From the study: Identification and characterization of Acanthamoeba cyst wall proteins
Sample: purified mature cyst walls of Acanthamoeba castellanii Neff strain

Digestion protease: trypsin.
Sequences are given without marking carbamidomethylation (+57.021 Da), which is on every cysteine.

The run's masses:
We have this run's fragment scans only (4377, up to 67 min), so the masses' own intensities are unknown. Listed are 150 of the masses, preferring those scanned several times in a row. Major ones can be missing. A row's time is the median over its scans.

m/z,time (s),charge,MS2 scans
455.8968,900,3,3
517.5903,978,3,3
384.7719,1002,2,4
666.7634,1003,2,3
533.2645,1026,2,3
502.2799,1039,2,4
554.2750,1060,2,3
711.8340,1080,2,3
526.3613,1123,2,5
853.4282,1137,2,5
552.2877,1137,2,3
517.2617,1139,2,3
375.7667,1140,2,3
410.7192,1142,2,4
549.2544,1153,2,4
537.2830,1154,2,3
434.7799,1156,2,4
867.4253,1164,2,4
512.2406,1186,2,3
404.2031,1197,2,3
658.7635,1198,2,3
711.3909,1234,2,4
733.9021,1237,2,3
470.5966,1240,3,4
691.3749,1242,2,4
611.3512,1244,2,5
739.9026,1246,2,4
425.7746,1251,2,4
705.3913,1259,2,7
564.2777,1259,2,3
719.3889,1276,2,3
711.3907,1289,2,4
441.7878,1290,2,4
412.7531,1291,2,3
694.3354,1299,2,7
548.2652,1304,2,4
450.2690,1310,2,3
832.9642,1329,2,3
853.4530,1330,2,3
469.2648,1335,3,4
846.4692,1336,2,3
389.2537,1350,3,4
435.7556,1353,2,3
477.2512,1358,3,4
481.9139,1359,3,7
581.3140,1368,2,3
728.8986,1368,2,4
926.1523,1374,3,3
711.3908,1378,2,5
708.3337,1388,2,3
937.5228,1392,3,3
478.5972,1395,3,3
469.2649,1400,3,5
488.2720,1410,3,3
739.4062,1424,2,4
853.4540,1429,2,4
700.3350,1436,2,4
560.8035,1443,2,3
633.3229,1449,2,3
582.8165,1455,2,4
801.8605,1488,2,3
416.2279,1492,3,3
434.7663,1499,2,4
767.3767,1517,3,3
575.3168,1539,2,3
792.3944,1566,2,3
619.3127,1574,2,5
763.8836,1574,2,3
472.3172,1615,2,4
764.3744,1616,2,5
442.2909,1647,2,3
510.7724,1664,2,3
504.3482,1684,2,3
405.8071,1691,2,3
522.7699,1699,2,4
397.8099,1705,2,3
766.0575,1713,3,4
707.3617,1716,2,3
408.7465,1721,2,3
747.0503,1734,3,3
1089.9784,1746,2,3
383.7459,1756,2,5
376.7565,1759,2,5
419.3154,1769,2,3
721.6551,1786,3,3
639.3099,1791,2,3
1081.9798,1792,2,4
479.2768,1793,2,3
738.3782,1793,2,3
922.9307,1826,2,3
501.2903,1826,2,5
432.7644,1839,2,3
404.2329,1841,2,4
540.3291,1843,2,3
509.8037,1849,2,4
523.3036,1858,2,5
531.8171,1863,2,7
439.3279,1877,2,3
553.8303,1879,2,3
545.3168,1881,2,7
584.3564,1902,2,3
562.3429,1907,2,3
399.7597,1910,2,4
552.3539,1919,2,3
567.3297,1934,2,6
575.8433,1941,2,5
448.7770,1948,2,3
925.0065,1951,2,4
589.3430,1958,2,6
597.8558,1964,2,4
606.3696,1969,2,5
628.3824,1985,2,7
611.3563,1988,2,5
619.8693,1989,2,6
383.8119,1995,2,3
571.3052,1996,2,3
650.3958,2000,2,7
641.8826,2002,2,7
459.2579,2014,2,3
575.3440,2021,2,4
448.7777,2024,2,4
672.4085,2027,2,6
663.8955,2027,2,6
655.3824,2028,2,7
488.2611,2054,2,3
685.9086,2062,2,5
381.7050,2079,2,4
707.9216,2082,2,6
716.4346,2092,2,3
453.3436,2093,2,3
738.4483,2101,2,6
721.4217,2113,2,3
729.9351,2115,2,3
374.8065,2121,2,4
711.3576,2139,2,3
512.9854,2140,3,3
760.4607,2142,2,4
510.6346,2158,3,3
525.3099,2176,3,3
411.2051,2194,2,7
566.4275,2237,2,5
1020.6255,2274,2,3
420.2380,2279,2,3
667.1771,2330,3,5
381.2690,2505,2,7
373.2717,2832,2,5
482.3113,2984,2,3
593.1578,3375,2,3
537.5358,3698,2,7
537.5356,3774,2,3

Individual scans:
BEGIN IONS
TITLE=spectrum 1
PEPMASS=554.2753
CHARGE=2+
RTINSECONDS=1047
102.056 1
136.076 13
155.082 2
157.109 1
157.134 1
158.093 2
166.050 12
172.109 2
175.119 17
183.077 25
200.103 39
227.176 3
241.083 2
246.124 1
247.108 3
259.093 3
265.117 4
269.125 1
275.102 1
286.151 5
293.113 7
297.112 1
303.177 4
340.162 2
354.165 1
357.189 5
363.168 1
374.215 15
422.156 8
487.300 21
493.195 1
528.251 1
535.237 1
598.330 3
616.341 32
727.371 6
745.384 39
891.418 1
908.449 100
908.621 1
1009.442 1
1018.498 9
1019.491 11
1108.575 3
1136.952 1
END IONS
Ranking:
#1 AQYEEIAQR (99%)
Assigned peaks: 102.056 is imm E, 136.076 is imm Y, 157.109 is y1-18, 158.093 is y1-17, 172.109 is a2, 175.119 is y1, 183.077 is b2-17, 200.103 is b2, 241.083 is int(EE-18), 259.093 is int(EE), 265.117 is int(YE-28), 275.102 is int(YE-18), 286.151 is y2-17, 293.113 is int(YE), 303.177 is y2, 357.189 is y3-17, 363.168 is b3, 374.215 is y3, 422.156 is int(YEE), 487.300 is y4, 535.237 is int(YEEI), 598.330 is y5-18, 616.341 is y5, 727.371 is y6-18, 745.384 is y6, 891.418 is y7-17, 908.449 is y7, 1018.498 is y8-18

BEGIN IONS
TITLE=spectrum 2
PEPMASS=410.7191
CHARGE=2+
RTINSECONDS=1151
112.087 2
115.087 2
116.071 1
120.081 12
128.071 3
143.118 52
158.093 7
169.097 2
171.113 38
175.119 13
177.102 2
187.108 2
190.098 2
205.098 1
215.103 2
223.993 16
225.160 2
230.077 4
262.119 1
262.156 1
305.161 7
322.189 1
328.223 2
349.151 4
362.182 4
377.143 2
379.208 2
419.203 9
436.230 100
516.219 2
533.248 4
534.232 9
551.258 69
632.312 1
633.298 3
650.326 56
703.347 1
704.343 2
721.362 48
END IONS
Ranking:
#1 VAVN[Deamidated]GGFR (99%)
Assigned peaks: 112.087 is imm R-17, 120.081 is imm F, 143.118 is a2, 158.093 is y1-17, 171.113 is b2, 175.119 is y1, 177.102 is int(GF-28), 187.108 is int(VN[Deamidated]-28), 205.098 is int(GF), 215.103 is int(VN[Deamidated]), 230.077 is int(N[Deamidated]GG), 262.119 is int(GGF), 305.161 is y2-17, 322.189 is y2, 362.182 is y3-17, 377.143 is int(N[Deamidated]GGF), 379.208 is y3, 419.203 is y4-17, 436.230 is y4, 534.232 is y5-17, 551.258 is y5, 633.298 is y6-17, 650.326 is y6, 704.343 is y7-17, 721.362 is y7

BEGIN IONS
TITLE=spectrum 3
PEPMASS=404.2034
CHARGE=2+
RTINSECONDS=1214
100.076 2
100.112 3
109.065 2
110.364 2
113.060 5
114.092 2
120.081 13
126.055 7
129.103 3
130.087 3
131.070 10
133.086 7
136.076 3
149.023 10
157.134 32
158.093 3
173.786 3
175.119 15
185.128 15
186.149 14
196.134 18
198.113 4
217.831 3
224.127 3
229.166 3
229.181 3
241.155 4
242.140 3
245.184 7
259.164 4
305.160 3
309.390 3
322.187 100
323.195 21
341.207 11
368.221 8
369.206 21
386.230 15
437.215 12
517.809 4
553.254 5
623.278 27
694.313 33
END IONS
Ranking:
#1 LAADDFR (95%)
Assigned peaks: 120.081 is imm F, 157.134 is a2, 158.093 is y1-17, 175.119 is y1, 185.128 is b2, 305.160 is y2-17, 322.187 is y2, 437.215 is y3, 623.278 is y5, 694.313 is y6

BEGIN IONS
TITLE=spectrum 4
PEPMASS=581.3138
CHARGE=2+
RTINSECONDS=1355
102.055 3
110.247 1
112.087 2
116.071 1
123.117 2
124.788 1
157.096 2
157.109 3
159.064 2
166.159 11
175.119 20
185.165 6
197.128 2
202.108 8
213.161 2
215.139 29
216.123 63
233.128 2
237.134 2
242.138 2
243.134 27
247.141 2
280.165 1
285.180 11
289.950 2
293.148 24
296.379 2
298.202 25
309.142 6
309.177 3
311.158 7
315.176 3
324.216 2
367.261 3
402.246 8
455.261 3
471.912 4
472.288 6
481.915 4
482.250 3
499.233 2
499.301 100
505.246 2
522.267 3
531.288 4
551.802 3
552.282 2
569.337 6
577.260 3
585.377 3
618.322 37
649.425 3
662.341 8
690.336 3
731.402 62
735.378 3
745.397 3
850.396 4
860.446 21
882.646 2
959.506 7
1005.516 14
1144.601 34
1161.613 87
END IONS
Ranking:
#1 RPYCIPSLR (90%)
Assigned peaks: 112.087 is imm R-17, 157.109 is y1-18, 175.119 is y1, 237.134 is b2-17, 455.261 is y4-17, 472.288 is y4, 577.260 is b4, 585.377 is y5, 662.341 is a5, 690.336 is b5, 745.397 is y6, 1005.516 is y8, 1161.613 is p

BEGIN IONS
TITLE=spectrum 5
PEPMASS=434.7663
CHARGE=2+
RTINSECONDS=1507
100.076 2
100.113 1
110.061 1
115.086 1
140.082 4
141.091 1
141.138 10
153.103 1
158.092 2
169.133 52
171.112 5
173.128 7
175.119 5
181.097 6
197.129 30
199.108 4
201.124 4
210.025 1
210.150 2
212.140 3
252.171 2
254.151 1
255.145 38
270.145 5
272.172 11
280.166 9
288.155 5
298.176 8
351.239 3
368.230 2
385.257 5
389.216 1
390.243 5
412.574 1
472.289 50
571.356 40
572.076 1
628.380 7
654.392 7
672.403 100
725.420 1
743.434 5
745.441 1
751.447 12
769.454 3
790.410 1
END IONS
Ranking:
#1 VPDGLVLR (30%)
Assigned peaks: 158.092 is y1-17, 169.133 is a2, 171.112 is int(GL), 175.119 is y1, 197.129 is b2, 654.392 is y6-18, 672.403 is y6, 751.447 is y7-18, 769.454 is y7

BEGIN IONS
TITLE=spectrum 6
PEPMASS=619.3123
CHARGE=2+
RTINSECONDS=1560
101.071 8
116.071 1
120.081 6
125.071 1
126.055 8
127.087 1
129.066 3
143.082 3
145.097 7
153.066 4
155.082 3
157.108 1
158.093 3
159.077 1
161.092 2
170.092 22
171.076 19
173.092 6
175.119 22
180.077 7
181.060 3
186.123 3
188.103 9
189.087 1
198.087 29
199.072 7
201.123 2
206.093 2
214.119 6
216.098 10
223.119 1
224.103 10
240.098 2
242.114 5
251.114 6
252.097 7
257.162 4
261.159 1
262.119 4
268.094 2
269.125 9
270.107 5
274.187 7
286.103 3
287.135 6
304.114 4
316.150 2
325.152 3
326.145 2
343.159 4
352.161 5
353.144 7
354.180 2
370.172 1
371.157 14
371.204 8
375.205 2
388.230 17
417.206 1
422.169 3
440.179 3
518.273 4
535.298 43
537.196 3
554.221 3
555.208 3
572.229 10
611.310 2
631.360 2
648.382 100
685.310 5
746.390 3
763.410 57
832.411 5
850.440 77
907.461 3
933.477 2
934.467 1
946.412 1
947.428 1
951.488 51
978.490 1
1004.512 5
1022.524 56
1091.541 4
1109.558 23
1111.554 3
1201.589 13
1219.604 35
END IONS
Ranking:
#1 QSATSDLFNVR (99%)
Assigned peaks: 101.071 is a1, 120.081 is imm F, 145.097 is int(AT-28), 155.082 is int(AT-18), 157.108 is y1-18, 158.093 is y1-17, 159.077 is int(SA), 161.092 is int(TS-28), 171.076 is int(TS-18), 173.092 is int(AT), 175.119 is y1, 186.123 is int(NV-28), 188.103 is a2, 189.087 is int(TS), 198.087 is b2-18, 199.072 is b2-17, 214.119 is int(NV), 216.098 is b2, 257.162 is y2-17, 261.159 is int(LF), 262.119 is int(FN), 269.125 is b3-18, 270.107 is b3-17, 274.187 is y2, 286.103 is int(TSD-18), 287.135 is b3, 304.114 is int(TSD), 316.150 is int(SDL), 370.172 is b4-18, 371.157 is b4-17, 371.204 is y3-17, 375.205 is int(LFN), 388.230 is y3, 518.273 is y4-17, 535.298 is y4, 572.229 is b6-18, 631.360 is y5-17, 648.382 is y5, 685.310 is b7-18, 763.410 is y6, 850.440 is y7, 933.477 is y8-18, 934.467 is y8-17, 951.488 is y8, 1004.512 is y9-18, 1022.524 is y9, 1091.541 is y10-18, 1109.558 is y10

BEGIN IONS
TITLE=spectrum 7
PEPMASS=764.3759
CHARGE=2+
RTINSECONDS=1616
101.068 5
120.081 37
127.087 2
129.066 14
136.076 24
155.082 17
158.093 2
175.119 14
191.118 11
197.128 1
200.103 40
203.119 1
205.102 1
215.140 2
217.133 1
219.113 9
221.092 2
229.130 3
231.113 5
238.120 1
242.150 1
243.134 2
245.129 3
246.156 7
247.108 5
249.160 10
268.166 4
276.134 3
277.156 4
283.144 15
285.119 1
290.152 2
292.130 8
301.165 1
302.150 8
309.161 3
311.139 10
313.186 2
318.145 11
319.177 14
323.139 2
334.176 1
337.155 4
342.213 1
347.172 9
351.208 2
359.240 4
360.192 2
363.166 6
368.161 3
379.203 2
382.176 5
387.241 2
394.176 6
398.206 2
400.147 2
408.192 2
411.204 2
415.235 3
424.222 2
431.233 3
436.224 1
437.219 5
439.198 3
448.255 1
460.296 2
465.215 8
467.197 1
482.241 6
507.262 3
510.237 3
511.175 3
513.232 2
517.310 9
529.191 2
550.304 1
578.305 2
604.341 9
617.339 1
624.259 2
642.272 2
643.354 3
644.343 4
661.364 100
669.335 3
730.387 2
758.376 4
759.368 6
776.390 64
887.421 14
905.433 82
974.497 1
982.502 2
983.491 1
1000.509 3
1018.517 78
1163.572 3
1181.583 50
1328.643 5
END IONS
Ranking:
#1 GAAFYLEN[Deamidated]GSGTIAR (99%)
Assigned peaks: 120.081 is imm F, 129.066 is b2, 136.076 is imm Y, 158.093 is y1-17, 175.119 is y1, 191.118 is int(AF-28), 197.128 is int(TI-18), 200.103 is b3, 215.140 is int(TI), 219.113 is int(AF), 229.130 is y2-17, 243.134 is int(LE), 246.156 is y2, 249.160 is int(YL-28), 277.156 is int(YL), 283.144 is int(FY-28), 290.152 is int(AAF), 311.139 is int(FY), 319.177 is a4, 342.213 is y3-17, 347.172 is b4, 359.240 is y3, 382.176 is int(AFY), 424.222 is int(FYL), 482.241 is a5, 510.237 is b5, 517.310 is y5, 604.341 is y6, 643.354 is y7-18, 644.343 is y7-17, 661.364 is y7, 758.376 is y8-18, 759.368 is y8-17, 776.390 is y8, 887.421 is y9-18, 905.433 is y9, 1000.509 is y10-18, 1018.517 is y10, 1163.572 is y11-18, 1181.583 is y11, 1328.643 is y12

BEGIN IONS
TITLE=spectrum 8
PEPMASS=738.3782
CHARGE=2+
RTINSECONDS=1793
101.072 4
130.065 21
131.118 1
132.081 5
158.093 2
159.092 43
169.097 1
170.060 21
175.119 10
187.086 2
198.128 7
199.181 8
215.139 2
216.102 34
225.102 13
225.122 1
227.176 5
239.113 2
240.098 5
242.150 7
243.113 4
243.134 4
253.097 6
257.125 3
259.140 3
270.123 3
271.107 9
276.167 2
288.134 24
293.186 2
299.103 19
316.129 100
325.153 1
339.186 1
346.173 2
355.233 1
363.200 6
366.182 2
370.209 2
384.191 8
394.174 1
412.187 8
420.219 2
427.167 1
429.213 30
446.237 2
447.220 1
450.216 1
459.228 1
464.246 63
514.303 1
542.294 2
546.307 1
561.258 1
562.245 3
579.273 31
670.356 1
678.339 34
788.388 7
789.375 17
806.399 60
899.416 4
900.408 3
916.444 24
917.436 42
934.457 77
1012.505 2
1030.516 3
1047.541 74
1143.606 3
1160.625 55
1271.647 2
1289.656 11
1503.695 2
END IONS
Ranking:
#1 WELLQQVDTSTR (99%)
Assigned peaks: 101.072 is imm Q, 158.093 is y1-17, 159.092 is imm W, 175.119 is y1, 199.181 is int(LL-28), 215.139 is int(EL-28), 225.122 is int(EL-18), 227.176 is int(LL), 242.150 is int(LQ), 243.134 is int(EL), 257.125 is int(QQ), 259.140 is y2-17, 276.167 is y2, 288.134 is a2, 316.129 is b2, 346.173 is y3-17, 355.233 is int(LLQ), 363.200 is y3, 370.209 is int(LQQ), 429.213 is b3, 446.237 is y4-18, 447.220 is y4-17, 464.246 is y4, 514.303 is a4, 542.294 is b4, 561.258 is y5-18, 562.245 is y5-17, 579.273 is y5, 670.356 is b5, 678.339 is y6, 788.388 is y7-18, 789.375 is y7-17, 806.399 is y7, 916.444 is y8-18, 917.436 is y8-17, 934.457 is y8, 1012.505 is b8, 1030.516 is y9-17, 1047.541 is y9, 1143.606 is y10-17, 1160.625 is y10, 1271.647 is y11-18

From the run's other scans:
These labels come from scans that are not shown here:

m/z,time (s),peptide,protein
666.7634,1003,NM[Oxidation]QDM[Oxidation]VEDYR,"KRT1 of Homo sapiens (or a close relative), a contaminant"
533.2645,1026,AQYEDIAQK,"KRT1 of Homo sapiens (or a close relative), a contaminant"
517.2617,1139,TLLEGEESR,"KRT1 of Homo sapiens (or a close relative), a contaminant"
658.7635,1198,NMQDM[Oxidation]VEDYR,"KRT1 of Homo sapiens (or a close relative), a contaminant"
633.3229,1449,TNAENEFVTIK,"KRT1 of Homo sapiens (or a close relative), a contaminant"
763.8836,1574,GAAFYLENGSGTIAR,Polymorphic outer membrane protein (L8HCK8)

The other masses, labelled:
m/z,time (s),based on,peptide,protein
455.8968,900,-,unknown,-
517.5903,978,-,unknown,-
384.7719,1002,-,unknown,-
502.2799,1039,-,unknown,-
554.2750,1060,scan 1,AQYEEIAQR,"KRT2 of Homo sapiens (or a close relative), a contaminant"
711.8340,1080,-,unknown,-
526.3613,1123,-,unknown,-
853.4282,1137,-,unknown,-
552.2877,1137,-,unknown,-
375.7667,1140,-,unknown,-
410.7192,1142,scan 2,VAVN[Deamidated]GGFR,Choice-of-anchor A domain-containing protein (L8GRM4)
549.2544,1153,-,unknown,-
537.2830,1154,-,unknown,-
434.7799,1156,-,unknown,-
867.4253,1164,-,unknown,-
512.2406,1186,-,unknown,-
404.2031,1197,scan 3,LAADDFR,"KRT10 of Homo sapiens (or a close relative), a contaminant"
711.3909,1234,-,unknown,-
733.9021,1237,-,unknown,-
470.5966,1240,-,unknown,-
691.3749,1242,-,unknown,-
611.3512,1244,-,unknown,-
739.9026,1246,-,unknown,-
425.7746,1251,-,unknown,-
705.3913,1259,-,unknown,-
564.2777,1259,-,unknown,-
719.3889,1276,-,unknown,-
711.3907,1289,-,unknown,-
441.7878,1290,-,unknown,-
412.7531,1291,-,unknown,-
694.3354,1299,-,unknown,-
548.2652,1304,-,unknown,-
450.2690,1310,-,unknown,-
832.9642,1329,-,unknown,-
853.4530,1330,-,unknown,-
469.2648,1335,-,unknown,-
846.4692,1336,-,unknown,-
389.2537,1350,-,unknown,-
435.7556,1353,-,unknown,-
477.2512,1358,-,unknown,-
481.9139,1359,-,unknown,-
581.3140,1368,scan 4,RPYCIPSLR,"Twinarginine translocation pathway protein, putative (L8HFQ2)"
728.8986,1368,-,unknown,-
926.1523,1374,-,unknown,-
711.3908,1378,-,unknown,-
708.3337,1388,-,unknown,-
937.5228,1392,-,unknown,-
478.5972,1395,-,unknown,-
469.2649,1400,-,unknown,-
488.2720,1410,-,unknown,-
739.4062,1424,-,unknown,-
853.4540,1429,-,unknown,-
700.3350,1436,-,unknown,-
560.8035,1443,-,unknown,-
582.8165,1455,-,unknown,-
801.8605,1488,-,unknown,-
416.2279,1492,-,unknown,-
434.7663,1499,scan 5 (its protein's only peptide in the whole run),VPDGLVLR (only a guess),"Uncharacterized protein (L8GRU4), if the peptide is right (rests on one peptide)"
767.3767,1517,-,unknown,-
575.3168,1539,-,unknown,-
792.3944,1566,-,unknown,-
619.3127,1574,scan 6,QSATSDLFNVR,Carbohydrate binding domain cbm49 protein (L8GK98)
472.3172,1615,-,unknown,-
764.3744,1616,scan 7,GAAFYLEN[Deamidated]GSGTIAR,Polymorphic outer membrane protein (L8HCK8)
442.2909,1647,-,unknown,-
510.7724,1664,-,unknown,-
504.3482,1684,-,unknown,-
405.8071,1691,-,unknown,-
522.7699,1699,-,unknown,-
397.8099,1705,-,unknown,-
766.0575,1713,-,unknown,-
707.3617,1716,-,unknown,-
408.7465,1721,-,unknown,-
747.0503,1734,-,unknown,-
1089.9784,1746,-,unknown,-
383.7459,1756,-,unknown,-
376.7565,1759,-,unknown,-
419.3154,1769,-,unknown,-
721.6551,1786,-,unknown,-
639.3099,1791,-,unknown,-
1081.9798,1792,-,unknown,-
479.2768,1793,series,"likely a PEG-type polymer or detergent, one of a series 44.026 Da apart in neutral mass",-
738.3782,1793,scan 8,WELLQQVDTSTR,"KRT1 of Homo sapiens (or a close relative), a contaminant"
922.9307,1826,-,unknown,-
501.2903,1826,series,"likely a PEG-type polymer or detergent, one of a series 44.026 Da apart in neutral mass",-
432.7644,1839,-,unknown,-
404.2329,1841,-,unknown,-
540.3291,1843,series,"likely a PEG-type polymer or detergent, one of a series 44.026 Da apart in neutral mass",-
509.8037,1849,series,"likely a PEG-type polymer or detergent, one of a series 44.026 Da apart in neutral mass",-
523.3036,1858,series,"likely a PEG-type polymer or detergent, one of a series 44.026 Da apart in neutral mass",-
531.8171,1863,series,"likely a PEG-type polymer or detergent, one of a series 44.026 Da apart in neutral mass",-
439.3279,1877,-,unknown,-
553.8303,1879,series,"likely a PEG-type polymer or detergent, one of a series 44.026 Da apart in neutral mass",-
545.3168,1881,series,"likely a PEG-type polymer or detergent, one of a series 44.026 Da apart in neutral mass",-
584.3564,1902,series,"likely a PEG-type polymer or detergent, one of a series 44.026 Da apart in neutral mass",-
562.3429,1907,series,"likely a PEG-type polymer or detergent, one of a series 44.026 Da apart in neutral mass",-
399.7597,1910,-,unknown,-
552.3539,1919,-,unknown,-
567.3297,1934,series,"likely a PEG-type polymer or detergent, one of a series 44.026 Da apart in neutral mass",-
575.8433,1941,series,"likely a PEG-type polymer or detergent, one of a series 44.026 Da apart in neutral mass",-
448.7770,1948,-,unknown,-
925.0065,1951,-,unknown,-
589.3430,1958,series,"likely a PEG-type polymer or detergent, one of a series 44.026 Da apart in neutral mass",-
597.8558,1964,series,"likely a PEG-type polymer or detergent, one of a series 44.026 Da apart in neutral mass",-
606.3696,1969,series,"likely a PEG-type polymer or detergent, one of a series 44.026 Da apart in neutral mass",-
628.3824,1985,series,"likely a PEG-type polymer or detergent, one of a series 44.026 Da apart in neutral mass",-
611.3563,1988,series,"likely a PEG-type polymer or detergent, one of a series 44.026 Da apart in neutral mass",-
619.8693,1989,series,"likely a PEG-type polymer or detergent, one of a series 44.026 Da apart in neutral mass",-
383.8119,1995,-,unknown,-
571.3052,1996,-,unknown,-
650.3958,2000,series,"likely a PEG-type polymer or detergent, one of a series 44.026 Da apart in neutral mass",-
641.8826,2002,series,"likely a PEG-type polymer or detergent, one of a series 44.026 Da apart in neutral mass",-
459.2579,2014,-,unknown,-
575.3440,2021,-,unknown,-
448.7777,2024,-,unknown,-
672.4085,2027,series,"likely a PEG-type polymer or detergent, one of a series 44.026 Da apart in neutral mass",-
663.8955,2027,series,"likely a PEG-type polymer or detergent, one of a series 44.026 Da apart in neutral mass",-
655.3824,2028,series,"likely a PEG-type polymer or detergent, one of a series 44.026 Da apart in neutral mass",-
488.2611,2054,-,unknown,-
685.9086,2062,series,"likely a PEG-type polymer or detergent, one of a series 44.026 Da apart in neutral mass",-
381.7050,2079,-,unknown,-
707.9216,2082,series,"likely a PEG-type polymer or detergent, one of a series 44.026 Da apart in neutral mass",-
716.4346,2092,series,"likely a PEG-type polymer or detergent, one of a series 44.026 Da apart in neutral mass",-
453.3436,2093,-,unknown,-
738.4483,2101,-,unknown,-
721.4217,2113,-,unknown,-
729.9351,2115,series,"likely a PEG-type polymer or detergent, one of a series 44.026 Da apart in neutral mass",-
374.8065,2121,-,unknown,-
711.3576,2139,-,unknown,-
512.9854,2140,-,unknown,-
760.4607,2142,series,"likely a PEG-type polymer or detergent, one of a series 44.026 Da apart in neutral mass",-
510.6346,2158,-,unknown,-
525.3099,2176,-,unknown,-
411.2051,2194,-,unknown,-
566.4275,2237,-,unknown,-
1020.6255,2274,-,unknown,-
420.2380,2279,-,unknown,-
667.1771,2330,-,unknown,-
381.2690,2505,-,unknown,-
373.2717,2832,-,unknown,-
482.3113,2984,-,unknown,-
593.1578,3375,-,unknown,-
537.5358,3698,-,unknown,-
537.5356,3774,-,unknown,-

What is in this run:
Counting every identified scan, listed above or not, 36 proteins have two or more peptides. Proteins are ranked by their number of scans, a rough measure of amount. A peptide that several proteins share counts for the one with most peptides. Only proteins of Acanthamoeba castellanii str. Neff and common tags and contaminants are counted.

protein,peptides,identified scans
"Keratin, type II cytoskeletal 1 (KRT1, P04264, Homo sapiens), a common contaminant",49,87
"Keratin, type I cytoskeletal 10 (KRT10, P13645, Homo sapiens), a common contaminant",46,75
"Trypsin (P00761, Sus scrofa), a common contaminant",17,71
"Keratin, type II cytoskeletal 2 epidermal (KRT2, P35908, Homo sapiens), a common contaminant",36,53
"Keratin, type I cytoskeletal 9 (KRT9, P35527, Homo sapiens), a common contaminant",16,28
"Carbohydrate binding domain cbm49 protein (ACA1_245650, L8GK98)",12,24
"Choice-of-anchor A domain-containing protein (ACA1_164810, L8GRM4)",13,23
"Keratin, type II cytoskeletal 5 (KRT5, P13647, Homo sapiens), a common contaminant",15,15
"Polymorphic outer membrane protein (ACA1_068630, L8HCK8)",4,14
"Keratin, type I cytoskeletal 14 (KRT14, P02533, Homo sapiens), a common contaminant",11,11
"Albumin (ALB, P02769, Bos taurus), a common contaminant",9,9
"Twinarginine translocation pathway protein, putative (ACA1_068450, L8HFQ2)",8,9
"Lysozyme C (LYZ, P00698, Gallus gallus), a common contaminant",6,6
"Uncharacterized protein (ACA1_374130, L8GJH8)",6,6
"Uncharacterized protein (ACA1_074730, L8HHH3)",5,6
"NHL repeatcontaining protein (ACA1_366130, L8GLW2)",2,6
"Eukaryotic porin protein (ACA1_105930, L8GMR7)",5,5
"Carbohydrate binding domain cbm49 protein (ACA1_377670, L8GSU2)",3,5
"IgA-specific serine endopeptidase (ACA1_188350, L8GSH0)",3,4
"Uncharacterized protein (ACA1_116860, L8H641)",2,4
"Alpha-2-HS-glycoprotein (AHSG, P12763, Bos taurus), a common contaminant",3,3
"Desmoglein-1 (DSG1, Q02413, Homo sapiens), a common contaminant",3,3
"Uncharacterized protein (ACA1_188370, L8GRT8)",3,3
"Actin-1, putative (ACA1_219820, L8GT00)",3,3
"Uncharacterized protein (ACA1_376780, L8HHM4)",3,3
"Hornerin (HRNR, Q86YZ3, Homo sapiens), a common contaminant",2,3
"Glutathione Stransferase, C-terminal domain containing protein (ACA1_116240, L8H602)",2,3
"Carbohydrate binding domain cbm49 protein (ACA1_061050, L8GWP4)",2,3
"Uncharacterized protein (ACA1_149440, L8HEE2)",2,3
"Uncharacterized protein (ACA1_394280, L8H0E7)",2,3
"Keratin, type II cytoskeletal 6A (KRT6A, P02538, Homo sapiens), a common contaminant",2,2
"Cellulose binding domain containing protein (ACA1_160160, L8HBQ6)",2,2
"Peroxidase (ACA1_103630, L8GCR8)",2,2
"Kazaltype serine protease inhibitor domain containing protein (ACA1_291610, L8HL02)",2,2
"Uncharacterized protein (ACA1_306820, L8GRX4)",2,2
"Uncharacterized protein (ACA1_350360, L8HMK1)",2,2